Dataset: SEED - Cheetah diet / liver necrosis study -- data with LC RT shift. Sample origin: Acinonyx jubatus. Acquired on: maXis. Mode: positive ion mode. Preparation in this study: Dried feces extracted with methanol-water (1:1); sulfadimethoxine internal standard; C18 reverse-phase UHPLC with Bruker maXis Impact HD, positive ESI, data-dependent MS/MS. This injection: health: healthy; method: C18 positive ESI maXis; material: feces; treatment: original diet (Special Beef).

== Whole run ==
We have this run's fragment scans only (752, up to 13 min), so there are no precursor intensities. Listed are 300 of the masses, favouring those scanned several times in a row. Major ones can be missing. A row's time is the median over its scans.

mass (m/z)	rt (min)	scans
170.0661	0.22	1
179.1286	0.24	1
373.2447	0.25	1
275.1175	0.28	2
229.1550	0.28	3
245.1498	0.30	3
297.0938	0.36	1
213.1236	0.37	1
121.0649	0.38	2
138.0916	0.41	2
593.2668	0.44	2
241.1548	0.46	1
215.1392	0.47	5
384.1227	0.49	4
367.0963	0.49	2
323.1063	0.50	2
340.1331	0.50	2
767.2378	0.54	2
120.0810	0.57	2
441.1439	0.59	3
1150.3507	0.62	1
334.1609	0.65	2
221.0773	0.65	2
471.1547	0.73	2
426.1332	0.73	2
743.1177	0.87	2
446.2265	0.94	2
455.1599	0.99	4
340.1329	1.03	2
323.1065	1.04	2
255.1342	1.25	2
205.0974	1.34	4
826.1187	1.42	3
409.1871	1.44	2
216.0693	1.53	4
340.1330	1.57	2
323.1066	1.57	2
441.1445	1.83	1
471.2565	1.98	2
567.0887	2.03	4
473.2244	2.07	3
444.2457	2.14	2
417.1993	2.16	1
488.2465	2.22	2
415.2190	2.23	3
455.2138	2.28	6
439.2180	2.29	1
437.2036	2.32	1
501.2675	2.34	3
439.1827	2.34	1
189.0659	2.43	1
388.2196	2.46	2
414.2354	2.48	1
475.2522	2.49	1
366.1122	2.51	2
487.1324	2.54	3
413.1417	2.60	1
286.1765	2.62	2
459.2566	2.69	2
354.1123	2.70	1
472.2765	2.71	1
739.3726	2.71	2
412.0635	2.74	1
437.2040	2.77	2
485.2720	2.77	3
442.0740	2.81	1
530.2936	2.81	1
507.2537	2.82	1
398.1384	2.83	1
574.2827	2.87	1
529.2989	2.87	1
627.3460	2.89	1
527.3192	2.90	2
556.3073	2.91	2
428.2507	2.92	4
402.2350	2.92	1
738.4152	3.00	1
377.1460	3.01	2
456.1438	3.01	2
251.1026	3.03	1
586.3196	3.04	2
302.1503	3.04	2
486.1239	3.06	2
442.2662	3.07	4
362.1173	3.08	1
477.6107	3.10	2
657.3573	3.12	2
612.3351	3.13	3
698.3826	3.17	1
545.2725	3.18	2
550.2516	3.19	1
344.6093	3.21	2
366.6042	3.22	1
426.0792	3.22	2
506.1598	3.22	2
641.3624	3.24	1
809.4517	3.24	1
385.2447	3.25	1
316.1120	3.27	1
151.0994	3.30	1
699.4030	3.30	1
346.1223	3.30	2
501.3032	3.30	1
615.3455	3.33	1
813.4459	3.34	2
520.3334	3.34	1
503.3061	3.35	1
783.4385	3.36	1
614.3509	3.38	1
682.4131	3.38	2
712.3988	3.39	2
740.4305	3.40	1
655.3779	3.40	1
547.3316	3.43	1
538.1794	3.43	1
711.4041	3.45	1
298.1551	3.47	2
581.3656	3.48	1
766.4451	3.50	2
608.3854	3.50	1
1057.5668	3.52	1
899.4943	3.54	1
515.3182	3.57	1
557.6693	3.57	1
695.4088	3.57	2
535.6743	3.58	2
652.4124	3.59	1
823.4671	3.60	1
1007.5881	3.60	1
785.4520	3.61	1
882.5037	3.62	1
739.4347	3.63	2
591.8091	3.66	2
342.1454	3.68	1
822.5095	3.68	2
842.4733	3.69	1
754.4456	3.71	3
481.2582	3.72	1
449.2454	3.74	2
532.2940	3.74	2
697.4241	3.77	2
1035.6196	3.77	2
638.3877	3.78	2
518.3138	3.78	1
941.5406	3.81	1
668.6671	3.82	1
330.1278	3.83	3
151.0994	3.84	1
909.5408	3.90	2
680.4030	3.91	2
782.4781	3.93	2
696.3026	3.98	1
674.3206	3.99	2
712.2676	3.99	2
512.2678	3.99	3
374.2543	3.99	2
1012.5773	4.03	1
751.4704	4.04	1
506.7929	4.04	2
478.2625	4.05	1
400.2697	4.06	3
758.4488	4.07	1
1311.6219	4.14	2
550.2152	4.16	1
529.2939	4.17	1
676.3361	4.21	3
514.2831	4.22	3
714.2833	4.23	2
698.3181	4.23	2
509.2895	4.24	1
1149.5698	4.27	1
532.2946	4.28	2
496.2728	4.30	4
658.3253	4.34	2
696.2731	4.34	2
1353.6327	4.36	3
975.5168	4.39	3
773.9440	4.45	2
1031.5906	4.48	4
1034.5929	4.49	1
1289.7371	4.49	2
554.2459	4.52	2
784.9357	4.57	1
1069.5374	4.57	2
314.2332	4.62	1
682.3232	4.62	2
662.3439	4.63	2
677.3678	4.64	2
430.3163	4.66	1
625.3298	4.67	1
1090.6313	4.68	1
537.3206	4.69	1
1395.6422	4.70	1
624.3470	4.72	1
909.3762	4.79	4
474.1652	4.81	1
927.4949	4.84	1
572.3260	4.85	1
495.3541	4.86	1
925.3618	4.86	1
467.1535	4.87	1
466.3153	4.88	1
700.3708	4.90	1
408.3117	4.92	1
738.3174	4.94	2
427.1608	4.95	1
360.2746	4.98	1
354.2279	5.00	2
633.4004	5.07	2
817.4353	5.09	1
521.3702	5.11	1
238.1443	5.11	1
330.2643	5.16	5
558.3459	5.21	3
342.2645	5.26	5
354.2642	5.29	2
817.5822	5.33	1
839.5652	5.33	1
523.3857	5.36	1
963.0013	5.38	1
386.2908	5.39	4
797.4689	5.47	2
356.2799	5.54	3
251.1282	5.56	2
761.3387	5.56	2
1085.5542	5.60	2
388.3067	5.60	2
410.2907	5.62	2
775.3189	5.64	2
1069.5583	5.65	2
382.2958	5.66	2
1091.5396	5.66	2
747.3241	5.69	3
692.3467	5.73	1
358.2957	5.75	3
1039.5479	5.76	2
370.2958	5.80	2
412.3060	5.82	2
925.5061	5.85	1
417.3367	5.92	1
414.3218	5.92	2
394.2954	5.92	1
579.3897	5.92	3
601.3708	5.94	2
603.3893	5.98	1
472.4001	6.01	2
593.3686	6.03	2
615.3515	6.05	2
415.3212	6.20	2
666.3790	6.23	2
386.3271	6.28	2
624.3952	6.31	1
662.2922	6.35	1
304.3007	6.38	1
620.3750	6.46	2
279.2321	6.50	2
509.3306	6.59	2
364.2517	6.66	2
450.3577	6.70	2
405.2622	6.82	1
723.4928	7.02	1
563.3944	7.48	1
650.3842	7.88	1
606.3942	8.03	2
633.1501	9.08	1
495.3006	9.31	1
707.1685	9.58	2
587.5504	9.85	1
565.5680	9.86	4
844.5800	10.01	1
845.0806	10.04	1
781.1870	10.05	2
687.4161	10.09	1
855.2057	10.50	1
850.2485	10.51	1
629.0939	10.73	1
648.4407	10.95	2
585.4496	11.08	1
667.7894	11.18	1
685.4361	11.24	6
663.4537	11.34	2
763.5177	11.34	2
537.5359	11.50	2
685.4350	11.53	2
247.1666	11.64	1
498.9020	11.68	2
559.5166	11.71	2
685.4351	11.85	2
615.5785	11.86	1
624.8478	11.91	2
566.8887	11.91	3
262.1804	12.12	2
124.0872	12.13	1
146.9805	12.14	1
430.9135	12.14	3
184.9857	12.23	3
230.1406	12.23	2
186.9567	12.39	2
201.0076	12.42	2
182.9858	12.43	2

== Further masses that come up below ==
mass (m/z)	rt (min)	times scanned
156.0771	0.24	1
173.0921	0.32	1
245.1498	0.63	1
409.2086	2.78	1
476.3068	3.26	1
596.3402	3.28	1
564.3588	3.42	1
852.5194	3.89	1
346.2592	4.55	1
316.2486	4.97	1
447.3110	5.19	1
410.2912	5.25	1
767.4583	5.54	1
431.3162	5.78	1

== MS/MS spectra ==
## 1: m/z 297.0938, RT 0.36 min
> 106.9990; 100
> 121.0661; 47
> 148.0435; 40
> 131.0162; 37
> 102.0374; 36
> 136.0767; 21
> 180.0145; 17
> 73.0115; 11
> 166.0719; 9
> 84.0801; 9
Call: Tentatively Penicillamine disulfide, CC(C)(SSC(C)(C)C(N)C(=O)O)C(N)C(=O)O (C10H20N2O4S2, [M+H]+). Class: Carboxylic acids and derivatives.
Assigned peaks:
73.0115: C3H5S+
84.0801: C5H10N+
102.0374: C4H8NS+
106.9990: C3H7S2+
131.0162: C5H7O2S+
136.0767: C8H10NO+
148.0435: C5H10NO2S+
166.0719: C6H16NS2+
180.0145: C5H10NO2S2+
Candidates for C10H20N2O4S2 [M+H]+, with the chance of each:
Penicillamine disulfide, CC(C)(SSC(C)(C)C(N)C(=O)O)C(N)C(=O)O 58%
not listed 42%

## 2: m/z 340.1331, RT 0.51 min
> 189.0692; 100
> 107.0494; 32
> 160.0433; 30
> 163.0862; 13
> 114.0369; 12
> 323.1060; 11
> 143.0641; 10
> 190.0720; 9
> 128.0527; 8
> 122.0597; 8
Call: Tentatively CC1(C)SC(CNC(=O)C(N)c2ccc(O)cc2)NC1C(=O)O (C15H21N3O4S, [M+H]+).
Assigned peaks:
107.0494: C7H7O+
114.0369: C5H8NS+
122.0597: C7H8NO+
128.0527: C6H10NS+
143.0641: C6H11N2S+
160.0433: C6H10NO2S+
163.0862: C9H11N2O+
189.0692: C7H13N2O2S+
323.1060: C15H19N2O4S+ (NH3 lost)
Candidates for C15H21N3O4S [M+H]+, with the chance of each:
CC1(C)SC(CNC(=O)C(N)c2ccc(O)cc2)NC1C(=O)O 63%
not listed 37%

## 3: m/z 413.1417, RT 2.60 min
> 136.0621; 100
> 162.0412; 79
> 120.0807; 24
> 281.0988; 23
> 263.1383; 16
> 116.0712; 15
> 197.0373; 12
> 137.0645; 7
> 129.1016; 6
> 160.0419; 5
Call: Likely N6-Threonylcarbamoyladenosine, CC(O)C(NC(=O)Nc1ncnc2c1ncn2C1OC(CO)C(O)C1O)C(=O)O (C15H20N6O8, [M+H]+).
Assigned peaks:
116.0712: C5H10NO2+
120.0807: C8H10N+
129.1016: C6H13N2O+
136.0621: C5H6N5+ protonated adenine
162.0412: C6H4N5O+
263.1383: C12H17N5O2+•
Candidates for C15H20N6O8 [M+H]+, with the chance of each:
N6-Threonylcarbamoyladenosine, CC(O)C(NC(=O)Nc1ncnc2c1ncn2C1OC(CO)C(O)C1O)C(=O)O 74%
not listed 26%

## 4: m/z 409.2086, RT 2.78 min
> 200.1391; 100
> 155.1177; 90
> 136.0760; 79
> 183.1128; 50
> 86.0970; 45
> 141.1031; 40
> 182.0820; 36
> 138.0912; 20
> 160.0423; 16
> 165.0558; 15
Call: [M+H]+ of C19H28N4O6; a weak lead is Asn-Leu-Tyr, CC(C)CC(NC(=O)C(N)CC(N)=O)C(=O)NC(Cc1ccc(O)cc1)C(=O)O or something close to it.
Assigned peaks:
86.0970: C5H12N+
136.0760: C8H10NO+
138.0912: C8H12NO+
141.1031: C7H13N2O+
155.1177: C8H15N2O+
165.0558: C9H9O3+
182.0820: C9H12NO3+
183.1128: C9H15N2O2+
200.1391: C9H18N3O2+
Candidates for C19H28N4O6 [M+H]+, with the chance of each:
Asn-Leu-Tyr, CC(C)CC(NC(=O)C(N)CC(N)=O)C(=O)NC(Cc1ccc(O)cc1)C(=O)O 42%
Asn-Ile-Tyr, CCC(C)C(NC(=O)C(N)CC(N)=O)C(=O)NC(Cc1ccc(O)cc1)C(=O)O 10%
not listed 48%

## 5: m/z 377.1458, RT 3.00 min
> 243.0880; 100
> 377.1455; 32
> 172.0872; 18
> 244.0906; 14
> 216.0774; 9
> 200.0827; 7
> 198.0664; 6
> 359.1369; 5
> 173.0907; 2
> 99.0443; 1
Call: Riboflavin, C17H20N4O6, [M+H]+, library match (level 2). SMILES Cc1cc2nc3c(=O)[nH]c(=O)nc-3n(CC(O)C(O)C(O)CO)c2cc1C.
Assigned peaks:
99.0443: C5H7O2+
172.0872: C10H10N3+
198.0664: C11H8N3O+
200.0827: C11H10N3O+
243.0880: C12H11N4O2+
359.1369: C17H19N4O5+ (H2O lost)
377.1455: C17H21N4O6+ (precursor)

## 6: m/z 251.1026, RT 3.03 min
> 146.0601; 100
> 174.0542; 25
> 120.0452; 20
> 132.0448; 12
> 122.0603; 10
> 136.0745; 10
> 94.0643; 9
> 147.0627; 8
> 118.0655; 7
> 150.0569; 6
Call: Likely 2-acetamido-4-(2-aminophenyl)-4-oxobutanoic acid, CC(=O)NC(CC(=O)c1ccccc1N)C(=O)O (C12H14N2O4, [M+H]+). Class: Organooxygen compounds.
Assigned peaks:
94.0643: C6H8N+
118.0655: C8H8N+
120.0452: C7H6NO+
122.0603: C7H8NO+
132.0448: C8H6NO+
146.0601: C9H8NO+
Candidates for C12H14N2O4 [M+H]+, with the chance of each:
2-acetamido-4-(2-aminophenyl)-4-oxobutanoic acid, CC(=O)NC(CC(=O)c1ccccc1N)C(=O)O 83%
not listed 17%

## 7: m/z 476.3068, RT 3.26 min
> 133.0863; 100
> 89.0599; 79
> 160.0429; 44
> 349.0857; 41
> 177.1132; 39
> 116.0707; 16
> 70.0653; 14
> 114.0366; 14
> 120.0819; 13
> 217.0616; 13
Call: Likely decaethylene glycol, OCCOCCOCCOCCOCCOCCOCCOCCOCCOCCO (C20H42O11, [M+NH4]+). Class: Organooxygen compounds.
Assigned peaks:
89.0599: C4H9O2+
133.0863: C6H13O3+
177.1132: C8H17O4+
Candidates for C20H42O11 [M+NH4]+, with the chance of each:
decaethylene glycol, OCCOCCOCCOCCOCCOCCOCCOCCOCCOCCO 81%
not listed 19%

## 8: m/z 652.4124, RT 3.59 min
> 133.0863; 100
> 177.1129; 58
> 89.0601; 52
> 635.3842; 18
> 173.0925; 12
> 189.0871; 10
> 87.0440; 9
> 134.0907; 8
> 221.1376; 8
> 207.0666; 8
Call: Likely HO-PEG14-OH, OCCOCCOCCOCCOCCOCCOCCOCCOCCOCCOCCOCCOCCOCCO (C28H58O15, [M+NH4]+).
Assigned peaks:
87.0440: C4H7O2+
89.0601: C4H9O2+
133.0863: C6H13O3+
177.1129: C8H17O4+
635.3842: C28H59O15+ (NH3 lost)
Candidates for C28H58O15 [M+NH4]+, with the chance of each:
HO-PEG14-OH, OCCOCCOCCOCCOCCOCCOCCOCCOCCOCCOCCOCCOCCOCCO 82%
not listed 18%

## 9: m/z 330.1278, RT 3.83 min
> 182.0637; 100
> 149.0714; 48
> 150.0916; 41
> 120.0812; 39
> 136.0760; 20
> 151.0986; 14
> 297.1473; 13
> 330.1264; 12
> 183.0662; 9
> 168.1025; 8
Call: C17H19N3O2S, seen as [M+H]+. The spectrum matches Ufiprazole, COc1ccc2[nH]c(SCc3ncc(C)c(OC)c3C)nc2c1 (MSI level 2).
Assigned peaks:
120.0812: C8H10N+
136.0760: C8H10NO+
149.0714: C8H9N2O+
150.0916: C9H12NO+
151.0986: C9H13NO+•
168.1025: C9H14NO2+
182.0637: C9H12NOS+
297.1473: C17H19N3O2+•
330.1264: C17H20N3O2S+ (precursor)

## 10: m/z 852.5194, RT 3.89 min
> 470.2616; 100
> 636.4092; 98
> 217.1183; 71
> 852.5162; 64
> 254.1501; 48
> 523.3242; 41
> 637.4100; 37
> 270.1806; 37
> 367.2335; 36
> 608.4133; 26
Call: [M+H]+ of C40H69N9O11; a weak lead is CC(C)CC(NC(=O)C(NC(=O)C1CCCN1C(=O)C(C)NC(=O)C(NC(=O)CNC(=O)C1CCCN1C(=O)C(N)C(C)C)C(C)C)C(C)O)C(=O)NC(C(=O)O)C(C)C or something close to it.
Assigned peaks:
217.1183: C9H17N2O4+
254.1501: C12H20N3O3+
270.1806: C11H22N6O2+•
852.5162: C40H70N9O11+ (precursor)

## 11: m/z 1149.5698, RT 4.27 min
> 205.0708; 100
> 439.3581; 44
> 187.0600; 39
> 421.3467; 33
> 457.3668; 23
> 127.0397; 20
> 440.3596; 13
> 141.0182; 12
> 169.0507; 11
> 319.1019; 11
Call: [M+H]+ of C55H88O25; a weak lead is CC(=O)OC1C(OC2OC(C)C(O)C(O)C2O)C(C)(C)CC2C3=CCC4C5(C)CCC(OC6OC(C(=O)O)C(O)C(OC7OC(CO)C(O)C7O)C6OC6OC(CO)C(O)C(O)C6O)C(C)(C)C5CCC4(C)C3(C)CC(O)C21CO or something close to it.
Assigned peaks:
127.0397: C6H7O3+
141.0182: C6H5O4+
169.0507: C8H9O4+
187.0600: C8H11O5+
205.0708: C8H13O6+
319.1019: C13H19O9+
421.3467: C30H45O+
439.3581: C30H47O2+
457.3668: C30H49O3+

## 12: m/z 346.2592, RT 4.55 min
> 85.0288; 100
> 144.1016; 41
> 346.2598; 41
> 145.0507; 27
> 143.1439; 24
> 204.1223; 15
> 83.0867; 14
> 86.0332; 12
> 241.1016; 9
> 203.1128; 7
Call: Level 3: CAR 11:0;O | C18H35NO5 | [M+H]+.
Assigned peaks:
85.0288: C4H5O2+
143.1439: C9H19O+
144.1016: C7H14NO2+
145.0507: C6H9O4+
346.2598: C18H36NO5+ (precursor)

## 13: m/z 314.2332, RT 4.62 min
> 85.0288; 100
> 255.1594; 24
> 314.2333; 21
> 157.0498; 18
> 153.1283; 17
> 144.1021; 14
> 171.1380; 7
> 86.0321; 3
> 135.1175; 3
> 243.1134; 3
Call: acylcarnitine; CAR 10:1; C17H31NO4; [M+H]+.
Assigned peaks:
85.0288: C4H5O2+
144.1021: C7H14NO2+
153.1283: C10H17O+
157.0498: C7H9O4+
171.1380: C10H19O2+
255.1594: C14H23O4+ (C3H9N lost)
314.2333: C17H32NO4+ (precursor)

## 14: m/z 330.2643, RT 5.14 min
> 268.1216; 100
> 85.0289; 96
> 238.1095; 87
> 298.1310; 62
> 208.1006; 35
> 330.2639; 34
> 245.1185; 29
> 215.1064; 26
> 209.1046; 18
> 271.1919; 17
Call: [M+H]+ of CAR 11:0, C18H35NO4 (rule-based lipid annotation).
Assigned peaks:
85.0289: C4H5O2+
330.2639: C18H36NO4+ (precursor)

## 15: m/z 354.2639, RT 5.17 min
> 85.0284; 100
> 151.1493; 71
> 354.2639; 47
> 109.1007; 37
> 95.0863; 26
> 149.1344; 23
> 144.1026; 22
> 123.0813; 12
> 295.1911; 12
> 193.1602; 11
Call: Lipid: CAR 13:2 (C20H35NO4, [M+H]+). The chain is known only by its carbons and double bonds.
Assigned peaks:
85.0284: C4H5O2+
95.0863: C7H11+
109.1007: C8H13+
123.0813: C8H11O+
144.1026: C7H14NO2+
151.1493: C11H19+
295.1911: C17H27O4+ (C3H9N lost)
354.2639: C20H36NO4+ (precursor)

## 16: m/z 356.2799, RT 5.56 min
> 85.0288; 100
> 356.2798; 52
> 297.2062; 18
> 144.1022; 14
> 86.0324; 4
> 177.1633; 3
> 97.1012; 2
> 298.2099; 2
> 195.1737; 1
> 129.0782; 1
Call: Fragments are those of a acylcarnitine. Mass fits CAR 13:1, C20H37NO4, as [M+H]+.
Assigned peaks:
85.0288: C4H5O2+
144.1022: C7H14NO2+
297.2062: C17H29O4+ (C3H9N lost)
356.2798: C20H38NO4+ (precursor)

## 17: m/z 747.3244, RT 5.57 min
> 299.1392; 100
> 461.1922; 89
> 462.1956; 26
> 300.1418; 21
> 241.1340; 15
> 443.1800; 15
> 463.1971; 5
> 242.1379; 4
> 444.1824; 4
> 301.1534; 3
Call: [M+H]+ of C39H46N4O11; a weak lead is C=CC1=C(C)C(=Cc2[nH]c(Cc3[nH]c(C=C4NC(=O)C(C)=C4C=C)c(C)c3CCC(=O)OCC3OC(O)C(O)C(O)C3O)c(CCC(=O)O)c2C)NC1=O or something close to it.
Assigned peaks:
241.1340: C15H17N2O+
299.1392: C17H19N2O3+
443.1800: C20H29NO10+•
461.1922: C23H29N2O8+
Candidates for C39H46N4O11 [M+H]+, with the chance of each:
C=CC1=C(C)C(=Cc2[nH]c(Cc3[nH]c(C=C4NC(=O)C(C)=C4C=C)c(C)c3CCC(=O)OCC3OC(O)C(O)C(O)C3O)c(CCC(=O)O)c2C)NC1=O 8%
C=CC1=C(C)C(=Cc2[nH]c(Cc3[nH]c(C=C4NC(=O)C(C)=C4C=C)c(C)c3CCC(=O)O)c(CCC(=O)OC3OC(CO)C(O)C(O)C3O)c2C)NC1=O 8%
C=CC1=C(C)C(=Cc2[nH]c(Cc3[nH]c(C=C4NC(=O)C(C)=C4C=C)c(C)c3CCC(=O)O)c(CCC(=O)OC3C(O)OC(CO)C(O)C3O)c2C)NC1=O (in silico) 3%
not listed 81%

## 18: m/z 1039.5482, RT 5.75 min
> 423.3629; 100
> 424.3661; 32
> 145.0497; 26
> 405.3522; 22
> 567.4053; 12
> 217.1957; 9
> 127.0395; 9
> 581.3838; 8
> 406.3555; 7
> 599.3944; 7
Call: Likely 3-Rha(1-2)Ara(1-2)GluA-22-DDMP Soyasaponenol B (NMR), CC1=C(O)C(=O)CC(OC2CC(C)(C)CC3C4=CCC5C6(C)CCC(OC7OC(C(=O)O)C(O)C(O)C7OC7OCC(O)C(O)C7OC7OC(C)C(O)C(O)C7O)C(C)(CO)C6CCC5(C)C4(C)CCC23C)O1 or a close isomer (C53H82O20, [M+H]+). Class: Organooxygen compounds.
Assigned peaks:
127.0395: C6H7O3+
145.0497: C6H9O4+
217.1957: C16H25+
405.3522: C30H45+
423.3629: C30H47O+
581.3838: C36H53O6+
599.3944: C36H55O7+

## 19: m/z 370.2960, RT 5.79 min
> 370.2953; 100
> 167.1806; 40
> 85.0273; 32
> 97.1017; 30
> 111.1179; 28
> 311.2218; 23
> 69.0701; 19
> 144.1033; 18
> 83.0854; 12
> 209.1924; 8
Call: acylcarnitine; CAR 14:1; C21H39NO4; [M+H]+.
Assigned peaks:
69.0701: C5H9+
83.0854: C6H11+
97.1017: C7H13+
111.1179: C8H15+
167.1806: C12H23+
311.2218: C18H31O4+ (C3H9N lost)
370.2953: C21H40NO4+ (precursor)

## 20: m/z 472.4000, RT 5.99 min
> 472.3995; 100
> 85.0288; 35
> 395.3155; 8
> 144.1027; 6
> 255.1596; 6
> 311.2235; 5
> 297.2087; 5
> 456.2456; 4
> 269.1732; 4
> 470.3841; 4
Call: Level 3: CAR 20:0;O | C27H53NO5 | [M+H]+.
Assigned peaks:
85.0288: C4H5O2+
144.1027: C7H14NO2+
255.1596: C14H23O4+
395.3155: C24H43O4+
472.3995: C27H54NO5+ (precursor)

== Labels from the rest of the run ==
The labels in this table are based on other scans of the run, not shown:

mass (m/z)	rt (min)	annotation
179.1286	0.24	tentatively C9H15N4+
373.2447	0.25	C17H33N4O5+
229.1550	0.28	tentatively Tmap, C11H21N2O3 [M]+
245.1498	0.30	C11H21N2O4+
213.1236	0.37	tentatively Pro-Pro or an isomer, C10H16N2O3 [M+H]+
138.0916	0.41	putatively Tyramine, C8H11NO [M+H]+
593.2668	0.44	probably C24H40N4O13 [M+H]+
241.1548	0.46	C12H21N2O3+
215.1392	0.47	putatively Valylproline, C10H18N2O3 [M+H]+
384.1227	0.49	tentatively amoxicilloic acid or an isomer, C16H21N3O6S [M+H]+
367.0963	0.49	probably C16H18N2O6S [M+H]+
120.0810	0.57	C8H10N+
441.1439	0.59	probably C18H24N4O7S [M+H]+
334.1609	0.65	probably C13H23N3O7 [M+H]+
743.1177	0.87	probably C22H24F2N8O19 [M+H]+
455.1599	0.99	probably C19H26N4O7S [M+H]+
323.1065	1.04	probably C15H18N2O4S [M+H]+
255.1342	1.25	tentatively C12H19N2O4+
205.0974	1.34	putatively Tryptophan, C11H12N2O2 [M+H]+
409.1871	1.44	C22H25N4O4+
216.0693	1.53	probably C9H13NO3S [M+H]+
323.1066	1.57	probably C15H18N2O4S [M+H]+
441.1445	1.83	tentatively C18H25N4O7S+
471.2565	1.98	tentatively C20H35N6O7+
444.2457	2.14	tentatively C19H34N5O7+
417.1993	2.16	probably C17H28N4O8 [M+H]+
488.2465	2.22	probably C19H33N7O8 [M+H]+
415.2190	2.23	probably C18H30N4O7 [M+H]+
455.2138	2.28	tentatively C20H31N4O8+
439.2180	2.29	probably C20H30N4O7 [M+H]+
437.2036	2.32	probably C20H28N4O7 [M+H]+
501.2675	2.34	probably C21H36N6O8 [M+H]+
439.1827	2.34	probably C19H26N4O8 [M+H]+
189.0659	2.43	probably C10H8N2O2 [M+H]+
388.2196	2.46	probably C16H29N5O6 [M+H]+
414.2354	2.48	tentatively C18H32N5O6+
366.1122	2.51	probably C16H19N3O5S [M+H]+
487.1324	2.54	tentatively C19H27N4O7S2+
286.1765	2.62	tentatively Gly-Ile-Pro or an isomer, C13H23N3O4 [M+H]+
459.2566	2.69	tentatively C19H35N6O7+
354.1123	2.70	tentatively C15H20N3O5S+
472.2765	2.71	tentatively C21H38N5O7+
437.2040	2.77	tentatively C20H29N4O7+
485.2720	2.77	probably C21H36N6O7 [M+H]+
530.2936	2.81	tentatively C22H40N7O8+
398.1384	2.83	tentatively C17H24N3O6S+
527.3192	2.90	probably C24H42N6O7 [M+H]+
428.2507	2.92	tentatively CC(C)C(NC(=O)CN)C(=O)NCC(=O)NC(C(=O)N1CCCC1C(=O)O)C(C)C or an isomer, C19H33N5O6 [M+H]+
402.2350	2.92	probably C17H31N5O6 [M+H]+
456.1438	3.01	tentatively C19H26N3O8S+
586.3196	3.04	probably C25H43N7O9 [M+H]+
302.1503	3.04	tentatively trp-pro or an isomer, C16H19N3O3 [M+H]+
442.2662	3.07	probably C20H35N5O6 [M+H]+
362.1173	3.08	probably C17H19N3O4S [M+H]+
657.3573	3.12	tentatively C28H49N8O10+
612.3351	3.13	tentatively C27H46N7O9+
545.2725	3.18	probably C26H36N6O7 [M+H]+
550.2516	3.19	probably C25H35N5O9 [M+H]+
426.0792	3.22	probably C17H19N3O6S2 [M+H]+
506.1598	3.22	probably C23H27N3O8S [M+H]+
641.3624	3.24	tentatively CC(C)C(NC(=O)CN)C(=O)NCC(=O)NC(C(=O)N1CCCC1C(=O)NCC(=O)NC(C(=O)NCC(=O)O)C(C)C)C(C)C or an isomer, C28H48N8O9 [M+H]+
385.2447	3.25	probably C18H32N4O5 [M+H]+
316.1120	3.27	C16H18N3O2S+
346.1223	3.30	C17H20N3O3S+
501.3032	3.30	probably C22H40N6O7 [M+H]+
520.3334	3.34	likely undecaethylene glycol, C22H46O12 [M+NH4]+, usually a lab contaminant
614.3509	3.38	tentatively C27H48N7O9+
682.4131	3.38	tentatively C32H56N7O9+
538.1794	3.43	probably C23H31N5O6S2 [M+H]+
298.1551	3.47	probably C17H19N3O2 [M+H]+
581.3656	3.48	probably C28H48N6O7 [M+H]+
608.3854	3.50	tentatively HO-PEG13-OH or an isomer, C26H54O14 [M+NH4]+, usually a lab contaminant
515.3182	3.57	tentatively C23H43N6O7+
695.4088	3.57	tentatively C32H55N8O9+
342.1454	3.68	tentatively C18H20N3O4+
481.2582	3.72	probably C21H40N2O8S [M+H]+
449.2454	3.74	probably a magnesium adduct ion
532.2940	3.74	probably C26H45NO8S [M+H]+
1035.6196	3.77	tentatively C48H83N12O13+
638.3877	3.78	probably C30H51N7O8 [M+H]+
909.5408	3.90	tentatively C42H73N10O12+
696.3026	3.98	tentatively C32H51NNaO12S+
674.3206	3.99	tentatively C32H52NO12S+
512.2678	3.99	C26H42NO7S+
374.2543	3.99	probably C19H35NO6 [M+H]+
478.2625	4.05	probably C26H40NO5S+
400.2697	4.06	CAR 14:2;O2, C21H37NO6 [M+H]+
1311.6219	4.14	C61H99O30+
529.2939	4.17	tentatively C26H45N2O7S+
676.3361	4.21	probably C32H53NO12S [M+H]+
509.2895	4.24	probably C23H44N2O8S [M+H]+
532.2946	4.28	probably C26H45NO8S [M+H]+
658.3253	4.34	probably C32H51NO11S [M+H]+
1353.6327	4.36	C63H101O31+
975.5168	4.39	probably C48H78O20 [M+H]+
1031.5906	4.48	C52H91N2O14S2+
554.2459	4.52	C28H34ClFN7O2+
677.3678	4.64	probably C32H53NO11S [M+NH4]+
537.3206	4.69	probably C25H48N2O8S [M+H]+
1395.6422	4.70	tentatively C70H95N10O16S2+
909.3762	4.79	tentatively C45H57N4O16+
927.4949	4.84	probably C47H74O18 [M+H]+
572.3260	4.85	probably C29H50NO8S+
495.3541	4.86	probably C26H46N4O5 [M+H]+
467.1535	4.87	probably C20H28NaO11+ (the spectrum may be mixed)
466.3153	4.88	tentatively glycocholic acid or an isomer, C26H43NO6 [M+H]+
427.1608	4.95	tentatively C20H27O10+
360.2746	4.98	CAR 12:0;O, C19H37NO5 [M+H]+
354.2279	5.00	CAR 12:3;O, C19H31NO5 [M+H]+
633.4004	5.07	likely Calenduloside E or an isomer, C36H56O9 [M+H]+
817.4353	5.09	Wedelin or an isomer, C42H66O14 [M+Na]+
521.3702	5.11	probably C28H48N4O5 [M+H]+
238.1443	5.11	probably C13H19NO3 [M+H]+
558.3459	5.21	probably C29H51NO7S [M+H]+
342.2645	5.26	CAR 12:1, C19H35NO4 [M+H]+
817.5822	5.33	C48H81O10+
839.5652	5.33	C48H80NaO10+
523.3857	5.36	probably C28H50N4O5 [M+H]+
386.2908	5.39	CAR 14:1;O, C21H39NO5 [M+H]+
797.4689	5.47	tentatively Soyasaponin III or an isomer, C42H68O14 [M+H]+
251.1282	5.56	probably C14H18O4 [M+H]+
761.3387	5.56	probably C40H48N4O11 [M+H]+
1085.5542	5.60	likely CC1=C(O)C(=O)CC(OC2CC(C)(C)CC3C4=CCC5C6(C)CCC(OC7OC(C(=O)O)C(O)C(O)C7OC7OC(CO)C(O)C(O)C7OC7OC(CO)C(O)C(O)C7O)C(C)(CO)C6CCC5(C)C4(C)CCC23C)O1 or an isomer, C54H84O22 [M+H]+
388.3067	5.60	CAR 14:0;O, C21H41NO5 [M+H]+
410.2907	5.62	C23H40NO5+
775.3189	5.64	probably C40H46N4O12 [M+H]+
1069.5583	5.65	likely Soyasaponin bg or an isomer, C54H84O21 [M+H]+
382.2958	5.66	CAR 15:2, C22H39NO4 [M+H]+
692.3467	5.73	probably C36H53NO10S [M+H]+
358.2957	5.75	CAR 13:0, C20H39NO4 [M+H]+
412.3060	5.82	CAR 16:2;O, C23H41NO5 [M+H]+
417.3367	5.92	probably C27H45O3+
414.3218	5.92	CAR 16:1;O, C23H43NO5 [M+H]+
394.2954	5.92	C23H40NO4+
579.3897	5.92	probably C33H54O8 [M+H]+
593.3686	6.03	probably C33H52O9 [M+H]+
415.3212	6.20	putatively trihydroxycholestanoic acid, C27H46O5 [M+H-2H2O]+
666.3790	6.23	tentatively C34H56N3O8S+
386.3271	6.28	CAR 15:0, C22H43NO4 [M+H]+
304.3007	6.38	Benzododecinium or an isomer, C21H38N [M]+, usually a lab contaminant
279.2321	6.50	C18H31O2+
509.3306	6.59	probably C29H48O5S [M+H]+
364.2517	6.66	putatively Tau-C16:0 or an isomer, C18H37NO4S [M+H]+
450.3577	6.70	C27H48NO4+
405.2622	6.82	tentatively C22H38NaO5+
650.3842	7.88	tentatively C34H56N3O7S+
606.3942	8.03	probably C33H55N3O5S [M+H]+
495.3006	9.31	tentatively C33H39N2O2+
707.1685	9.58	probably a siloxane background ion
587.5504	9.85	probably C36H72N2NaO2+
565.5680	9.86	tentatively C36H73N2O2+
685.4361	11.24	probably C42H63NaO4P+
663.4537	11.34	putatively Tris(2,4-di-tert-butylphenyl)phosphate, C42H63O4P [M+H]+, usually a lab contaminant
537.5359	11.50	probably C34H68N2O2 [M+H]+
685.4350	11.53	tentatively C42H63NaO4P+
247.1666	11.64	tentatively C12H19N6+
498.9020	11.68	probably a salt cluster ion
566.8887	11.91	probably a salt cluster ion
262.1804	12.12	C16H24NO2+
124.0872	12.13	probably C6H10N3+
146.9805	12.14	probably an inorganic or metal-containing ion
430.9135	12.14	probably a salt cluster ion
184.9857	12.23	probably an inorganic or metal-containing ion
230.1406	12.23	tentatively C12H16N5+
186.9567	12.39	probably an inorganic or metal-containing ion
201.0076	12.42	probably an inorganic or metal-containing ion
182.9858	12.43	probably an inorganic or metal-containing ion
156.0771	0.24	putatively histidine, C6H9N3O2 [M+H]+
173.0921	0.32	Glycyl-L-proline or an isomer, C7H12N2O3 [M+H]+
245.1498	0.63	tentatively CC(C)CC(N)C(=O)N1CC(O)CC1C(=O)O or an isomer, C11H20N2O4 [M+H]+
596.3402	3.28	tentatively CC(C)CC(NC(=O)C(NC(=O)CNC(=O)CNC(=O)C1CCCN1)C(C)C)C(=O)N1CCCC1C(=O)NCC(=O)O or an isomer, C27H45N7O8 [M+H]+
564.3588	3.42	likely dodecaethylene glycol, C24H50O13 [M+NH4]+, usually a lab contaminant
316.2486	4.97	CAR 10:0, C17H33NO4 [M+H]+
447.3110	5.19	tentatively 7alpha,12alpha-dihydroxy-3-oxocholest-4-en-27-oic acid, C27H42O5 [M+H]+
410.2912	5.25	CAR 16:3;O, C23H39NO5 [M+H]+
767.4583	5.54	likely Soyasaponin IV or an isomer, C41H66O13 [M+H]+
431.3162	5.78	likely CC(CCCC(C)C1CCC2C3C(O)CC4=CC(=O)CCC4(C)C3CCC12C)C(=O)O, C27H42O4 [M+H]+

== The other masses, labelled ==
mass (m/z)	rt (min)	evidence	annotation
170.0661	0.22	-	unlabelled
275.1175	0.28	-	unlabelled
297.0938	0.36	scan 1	tentatively Penicillamine disulfide, C10H20N2O4S2 [M+H]+
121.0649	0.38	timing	probably [M+H-NH3]+ of the molecule that gives 138.0916 (putatively Tyramine)
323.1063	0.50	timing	probably [M+H-NH3]+ of the molecule that gives 340.1331 (tentatively CC1(C)SC(CNC(=O)C(N)c2ccc(O)cc2)NC1C(=O)O)
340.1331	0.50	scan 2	tentatively CC1(C)SC(CNC(=O)C(N)c2ccc(O)cc2)NC1C(=O)O, C15H21N3O4S [M+H]+
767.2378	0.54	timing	probably [2M+H]+ of the molecule that gives 384.1227 (tentatively amoxicilloic acid or an isomer)
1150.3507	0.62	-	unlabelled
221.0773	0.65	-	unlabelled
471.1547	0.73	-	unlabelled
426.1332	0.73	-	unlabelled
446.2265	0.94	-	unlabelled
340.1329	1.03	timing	probably [M+NH4]+ of the molecule that gives 323.1065 (C15H18N2O4S)
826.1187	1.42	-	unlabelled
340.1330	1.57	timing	probably [M+NH4]+ of the molecule that gives 323.1066 (C15H18N2O4S)
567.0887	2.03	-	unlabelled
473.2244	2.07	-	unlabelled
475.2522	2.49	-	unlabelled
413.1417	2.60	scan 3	likely N6-Threonylcarbamoyladenosine, C15H20N6O8 [M+H]+
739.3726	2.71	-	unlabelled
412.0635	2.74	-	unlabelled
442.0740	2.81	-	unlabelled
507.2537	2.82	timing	probably [M+Na]+ of the molecule that gives 485.2720 (C21H36N6O7)
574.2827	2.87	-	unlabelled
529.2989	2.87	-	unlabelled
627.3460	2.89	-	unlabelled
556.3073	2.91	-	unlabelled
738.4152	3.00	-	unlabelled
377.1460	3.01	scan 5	putatively Riboflavin, C17H20N4O6 [M+H]+
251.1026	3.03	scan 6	likely 2-acetamido-4-(2-aminophenyl)-4-oxobutanoic acid, C12H14N2O4 [M+H]+
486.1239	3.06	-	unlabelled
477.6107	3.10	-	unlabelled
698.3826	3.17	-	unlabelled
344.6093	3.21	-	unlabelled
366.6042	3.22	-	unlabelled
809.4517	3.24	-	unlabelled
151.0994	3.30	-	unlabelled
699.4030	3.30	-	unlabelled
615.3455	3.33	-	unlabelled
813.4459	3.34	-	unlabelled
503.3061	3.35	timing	probably [M+H]+ of the molecule that gives 520.3334 (likely undecaethylene glycol), usually a lab contaminant
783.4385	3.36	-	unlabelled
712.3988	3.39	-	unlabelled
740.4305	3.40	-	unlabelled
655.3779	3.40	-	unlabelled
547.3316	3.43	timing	probably [M+H]+ of the molecule that gives 564.3588 (likely dodecaethylene glycol), usually a lab contaminant
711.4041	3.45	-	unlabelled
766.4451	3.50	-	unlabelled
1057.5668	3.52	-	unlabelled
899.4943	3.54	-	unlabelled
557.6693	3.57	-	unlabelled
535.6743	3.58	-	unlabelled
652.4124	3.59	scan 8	likely HO-PEG14-OH, C28H58O15 [M+NH4]+, usually a lab contaminant
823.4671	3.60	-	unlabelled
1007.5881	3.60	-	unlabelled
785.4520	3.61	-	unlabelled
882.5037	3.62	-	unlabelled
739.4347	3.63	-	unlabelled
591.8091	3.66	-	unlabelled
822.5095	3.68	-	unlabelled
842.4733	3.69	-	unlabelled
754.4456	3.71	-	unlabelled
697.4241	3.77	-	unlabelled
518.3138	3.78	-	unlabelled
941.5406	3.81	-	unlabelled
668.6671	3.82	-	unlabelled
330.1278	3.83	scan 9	putatively Ufiprazole, C17H19N3O2S [M+H]+
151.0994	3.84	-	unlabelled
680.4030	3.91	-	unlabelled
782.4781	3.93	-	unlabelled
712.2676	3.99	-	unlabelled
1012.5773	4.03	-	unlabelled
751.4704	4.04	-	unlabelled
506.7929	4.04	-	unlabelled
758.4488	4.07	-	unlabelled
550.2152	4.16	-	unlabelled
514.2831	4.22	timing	probably [M+H-H2O]+ of the molecule that gives 532.2946 (C26H45NO8S)
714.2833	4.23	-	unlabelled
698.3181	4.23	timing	probably [M+Na]+ of the molecule that gives 676.3361 (C32H53NO12S)
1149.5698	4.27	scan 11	tentatively CC(=O)OC1C(OC2OC(C)C(O)C(O)C2O)C(C)(C)CC2C3=CCC4C5(C)CCC(OC6OC(C(=O)O)C(O)C(OC7OC(CO)C(O)C7O)C6OC6OC(CO)C(O)C(O)C6O)C(C)(C)C5CCC4(C)C3(C)CC(O)C21CO or an isomer, C55H88O25 [M+H]+
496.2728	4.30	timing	probably [M+H-2H2O]+ of the molecule that gives 532.2946 (C26H45NO8S)
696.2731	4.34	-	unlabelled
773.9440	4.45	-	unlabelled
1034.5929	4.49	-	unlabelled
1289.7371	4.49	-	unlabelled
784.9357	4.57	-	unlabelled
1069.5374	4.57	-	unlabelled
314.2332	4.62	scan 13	CAR 10:1, C17H31NO4 [M+H]+
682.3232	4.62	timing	probably [M+Na]+ of the molecule that gives 677.3678 (C32H53NO11S)
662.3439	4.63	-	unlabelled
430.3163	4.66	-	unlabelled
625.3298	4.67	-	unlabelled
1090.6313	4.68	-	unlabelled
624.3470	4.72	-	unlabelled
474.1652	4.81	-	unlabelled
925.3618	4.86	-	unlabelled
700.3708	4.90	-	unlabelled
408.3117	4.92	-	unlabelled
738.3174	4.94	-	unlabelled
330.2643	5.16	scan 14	CAR 11:0, C18H35NO4 [M+H]+
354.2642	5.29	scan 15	CAR 13:2, C20H35NO4 [M+H]+
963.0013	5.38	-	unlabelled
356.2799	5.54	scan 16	CAR 13:1, C20H37NO4 [M+H]+
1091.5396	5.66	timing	probably [M+Na]+ of the molecule that gives 1069.5583 (likely Soyasaponin bg or an isomer)
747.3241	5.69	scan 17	tentatively C=CC1=C(C)C(=Cc2[nH]c(Cc3[nH]c(C=C4NC(=O)C(C)=C4C=C)c(C)c3CCC(=O)OCC3OC(O)C(O)C(O)C3O)c(CCC(=O)O)c2C)NC1=O or an isomer, C39H46N4O11 [M+H]+
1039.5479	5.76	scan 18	likely 3-Rha(1-2)Ara(1-2)GluA-22-DDMP Soyasaponenol B (NMR) or an isomer, C53H82O20 [M+H]+
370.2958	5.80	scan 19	CAR 14:1, C21H39NO4 [M+H]+
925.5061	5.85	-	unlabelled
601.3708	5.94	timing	probably [M+Na]+ of the molecule that gives 579.3897 (C33H54O8)
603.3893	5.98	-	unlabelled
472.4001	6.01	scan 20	CAR 20:0;O, C27H53NO5 [M+H]+
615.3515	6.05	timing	probably [M+Na]+ of the molecule that gives 593.3686 (C33H52O9)
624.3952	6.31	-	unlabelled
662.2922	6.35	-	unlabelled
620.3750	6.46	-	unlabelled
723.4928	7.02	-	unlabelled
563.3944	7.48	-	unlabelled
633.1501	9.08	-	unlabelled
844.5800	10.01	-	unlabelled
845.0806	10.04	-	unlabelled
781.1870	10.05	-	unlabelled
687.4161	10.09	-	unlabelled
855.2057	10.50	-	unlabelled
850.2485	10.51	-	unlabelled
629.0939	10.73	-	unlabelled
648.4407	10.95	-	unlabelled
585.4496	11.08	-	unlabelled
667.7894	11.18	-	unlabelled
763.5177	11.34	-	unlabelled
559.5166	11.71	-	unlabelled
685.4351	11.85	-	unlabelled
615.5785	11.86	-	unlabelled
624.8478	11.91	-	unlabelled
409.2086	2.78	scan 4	tentatively Asn-Leu-Tyr or an isomer, C19H28N4O6 [M+H]+
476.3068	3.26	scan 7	likely decaethylene glycol, C20H42O11 [M+NH4]+, usually a lab contaminant
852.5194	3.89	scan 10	tentatively CC(C)CC(NC(=O)C(NC(=O)C1CCCN1C(=O)C(C)NC(=O)C(NC(=O)CNC(=O)C1CCCN1C(=O)C(N)C(C)C)C(C)C)C(C)O)C(=O)NC(C(=O)O)C(C)C or an isomer, C40H69N9O11 [M+H]+
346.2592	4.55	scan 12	CAR 11:0;O, C18H35NO5 [M+H]+

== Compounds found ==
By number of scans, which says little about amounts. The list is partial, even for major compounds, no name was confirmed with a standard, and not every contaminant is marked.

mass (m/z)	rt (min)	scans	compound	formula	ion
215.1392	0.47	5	putatively Valylproline	C10H18N2O3	[M+H]+
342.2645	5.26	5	CAR 12:1	C19H35NO4	[M+H]+
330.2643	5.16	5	CAR 11:0	C18H35NO4	[M+H]+
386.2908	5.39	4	CAR 14:1;O	C21H39NO5	[M+H]+
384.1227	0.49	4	tentatively amoxicilloic acid or an isomer	C16H21N3O6S	[M+H]+
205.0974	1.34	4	putatively Tryptophan	C11H12N2O2	[M+H]+
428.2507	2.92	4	tentatively CC(C)C(NC(=O)CN)C(=O)NCC(=O)NC(C(=O)N1CCCC1C(=O)O)C(C)C or an isomer	C19H33N5O6	[M+H]+
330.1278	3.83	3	putatively Ufiprazole	C17H19N3O2S	[M+H]+
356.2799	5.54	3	CAR 13:1	C20H37NO4	[M+H]+
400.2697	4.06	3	CAR 14:2;O2	C21H37NO6	[M+H]+
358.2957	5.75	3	CAR 13:0	C20H39NO4	[M+H]+
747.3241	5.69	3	tentatively C=CC1=C(C)C(=Cc2[nH]c(Cc3[nH]c(C=C4NC(=O)C(C)=C4C=C)c(C)c3CCC(=O)OCC3OC(O)C(O)C(O)C3O)c(CCC(=O)O)c2C)NC1=O or an isomer	C39H46N4O11	[M+H]+
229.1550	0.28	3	tentatively Tmap	C11H21N2O3	[M]+
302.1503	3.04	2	tentatively trp-pro or an isomer	C16H19N3O3	[M+H]+
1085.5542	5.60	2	likely CC1=C(O)C(=O)CC(OC2CC(C)(C)CC3C4=CCC5C6(C)CCC(OC7OC(C(=O)O)C(O)C(O)C7OC7OC(CO)C(O)C(O)C7OC7OC(CO)C(O)C(O)C7O)C(C)(CO)C6CCC5(C)C4(C)CCC23C)O1 or an isomer	C54H84O22	[M+H]+
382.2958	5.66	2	CAR 15:2	C22H39NO4	[M+H]+
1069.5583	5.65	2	likely Soyasaponin bg or an isomer	C54H84O21	[M+H]+
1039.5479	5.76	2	likely 3-Rha(1-2)Ara(1-2)GluA-22-DDMP Soyasaponenol B (NMR) or an isomer	C53H82O20	[M+H]+
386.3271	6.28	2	CAR 15:0	C22H43NO4	[M+H]+
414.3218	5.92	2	CAR 16:1;O	C23H43NO5	[M+H]+
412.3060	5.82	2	CAR 16:2;O	C23H41NO5	[M+H]+
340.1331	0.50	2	tentatively CC1(C)SC(CNC(=O)C(N)c2ccc(O)cc2)NC1C(=O)O	C15H21N3O4S	[M+H]+
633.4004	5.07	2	likely Calenduloside E or an isomer	C36H56O9	[M+H]+
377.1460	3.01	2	putatively Riboflavin	C17H20N4O6	[M+H]+
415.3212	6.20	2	putatively trihydroxycholestanoic acid	C27H46O5	[M+H-2H2O]+
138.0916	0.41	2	putatively Tyramine	C8H11NO	[M+H]+
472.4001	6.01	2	CAR 20:0;O	C27H53NO5	[M+H]+
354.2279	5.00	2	CAR 12:3;O	C19H31NO5	[M+H]+
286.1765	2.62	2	tentatively Gly-Ile-Pro or an isomer	C13H23N3O4	[M+H]+
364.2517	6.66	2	putatively Tau-C16:0 or an isomer	C18H37NO4S	[M+H]+
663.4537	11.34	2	putatively Tris(2,4-di-tert-butylphenyl)phosphate, usually a lab contaminant	C42H63O4P	[M+H]+
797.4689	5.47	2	tentatively Soyasaponin III or an isomer	C42H68O14	[M+H]+
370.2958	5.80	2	CAR 14:1	C21H39NO4	[M+H]+
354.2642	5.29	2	CAR 13:2	C20H35NO4	[M+H]+
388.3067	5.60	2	CAR 14:0;O	C21H41NO5	[M+H]+
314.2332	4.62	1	CAR 10:1	C17H31NO4	[M+H]+
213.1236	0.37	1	tentatively Pro-Pro or an isomer	C10H16N2O3	[M+H]+
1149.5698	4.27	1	tentatively CC(=O)OC1C(OC2OC(C)C(O)C(O)C2O)C(C)(C)CC2C3=CCC4C5(C)CCC(OC6OC(C(=O)O)C(O)C(OC7OC(CO)C(O)C7O)C6OC6OC(CO)C(O)C(O)C6O)C(C)(C)C5CCC4(C)C3(C)CC(O)C21CO or an isomer	C55H88O25	[M+H]+
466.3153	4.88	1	tentatively glycocholic acid or an isomer	C26H43NO6	[M+H]+
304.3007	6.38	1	Benzododecinium or an isomer, usually a lab contaminant	C21H38N	[M]+
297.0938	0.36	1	tentatively Penicillamine disulfide	C10H20N2O4S2	[M+H]+
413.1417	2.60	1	likely N6-Threonylcarbamoyladenosine	C15H20N6O8	[M+H]+
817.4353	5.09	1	Wedelin or an isomer	C42H66O14	[M+Na]+
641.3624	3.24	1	tentatively CC(C)C(NC(=O)CN)C(=O)NCC(=O)NC(C(=O)N1CCCC1C(=O)NCC(=O)NC(C(=O)NCC(=O)O)C(C)C)C(C)C or an isomer	C28H48N8O9	[M+H]+
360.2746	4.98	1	CAR 12:0;O	C19H37NO5	[M+H]+
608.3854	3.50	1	tentatively HO-PEG13-OH or an isomer, usually a lab contaminant	C26H54O14	[M+NH4]+
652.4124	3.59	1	likely HO-PEG14-OH, usually a lab contaminant	C28H58O15	[M+NH4]+
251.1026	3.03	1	likely 2-acetamido-4-(2-aminophenyl)-4-oxobutanoic acid	C12H14N2O4	[M+H]+
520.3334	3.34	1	likely undecaethylene glycol, usually a lab contaminant	C22H46O12	[M+NH4]+
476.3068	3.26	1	likely decaethylene glycol, usually a lab contaminant	C20H42O11	[M+NH4]+
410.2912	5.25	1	CAR 16:3;O	C23H39NO5	[M+H]+
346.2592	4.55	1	CAR 11:0;O	C18H35NO5	[M+H]+
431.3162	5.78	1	likely CC(CCCC(C)C1CCC2C3C(O)CC4=CC(=O)CCC4(C)C3CCC12C)C(=O)O	C27H42O4	[M+H]+
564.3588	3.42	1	likely dodecaethylene glycol, usually a lab contaminant	C24H50O13	[M+NH4]+
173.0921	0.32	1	Glycyl-L-proline or an isomer	C7H12N2O3	[M+H]+
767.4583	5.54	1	likely Soyasaponin IV or an isomer	C41H66O13	[M+H]+
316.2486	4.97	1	CAR 10:0	C17H33NO4	[M+H]+
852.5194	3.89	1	tentatively CC(C)CC(NC(=O)C(NC(=O)C1CCCN1C(=O)C(C)NC(=O)C(NC(=O)CNC(=O)C1CCCN1C(=O)C(N)C(C)C)C(C)C)C(C)O)C(=O)NC(C(=O)O)C(C)C or an isomer	C40H69N9O11	[M+H]+
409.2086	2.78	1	tentatively Asn-Leu-Tyr or an isomer	C19H28N4O6	[M+H]+
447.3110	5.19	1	tentatively 7alpha,12alpha-dihydroxy-3-oxocholest-4-en-27-oic acid	C27H42O5	[M+H]+
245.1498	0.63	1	tentatively CC(C)CC(N)C(=O)N1CC(O)CC1C(=O)O or an isomer	C11H20N2O4	[M+H]+
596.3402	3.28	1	tentatively CC(C)CC(NC(=O)C(NC(=O)CNC(=O)CNC(=O)C1CCCN1)C(C)C)C(=O)N1CCCC1C(=O)NCC(=O)O or an isomer	C27H45N7O8	[M+H]+
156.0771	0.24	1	putatively histidine	C6H9N3O2	[M+H]+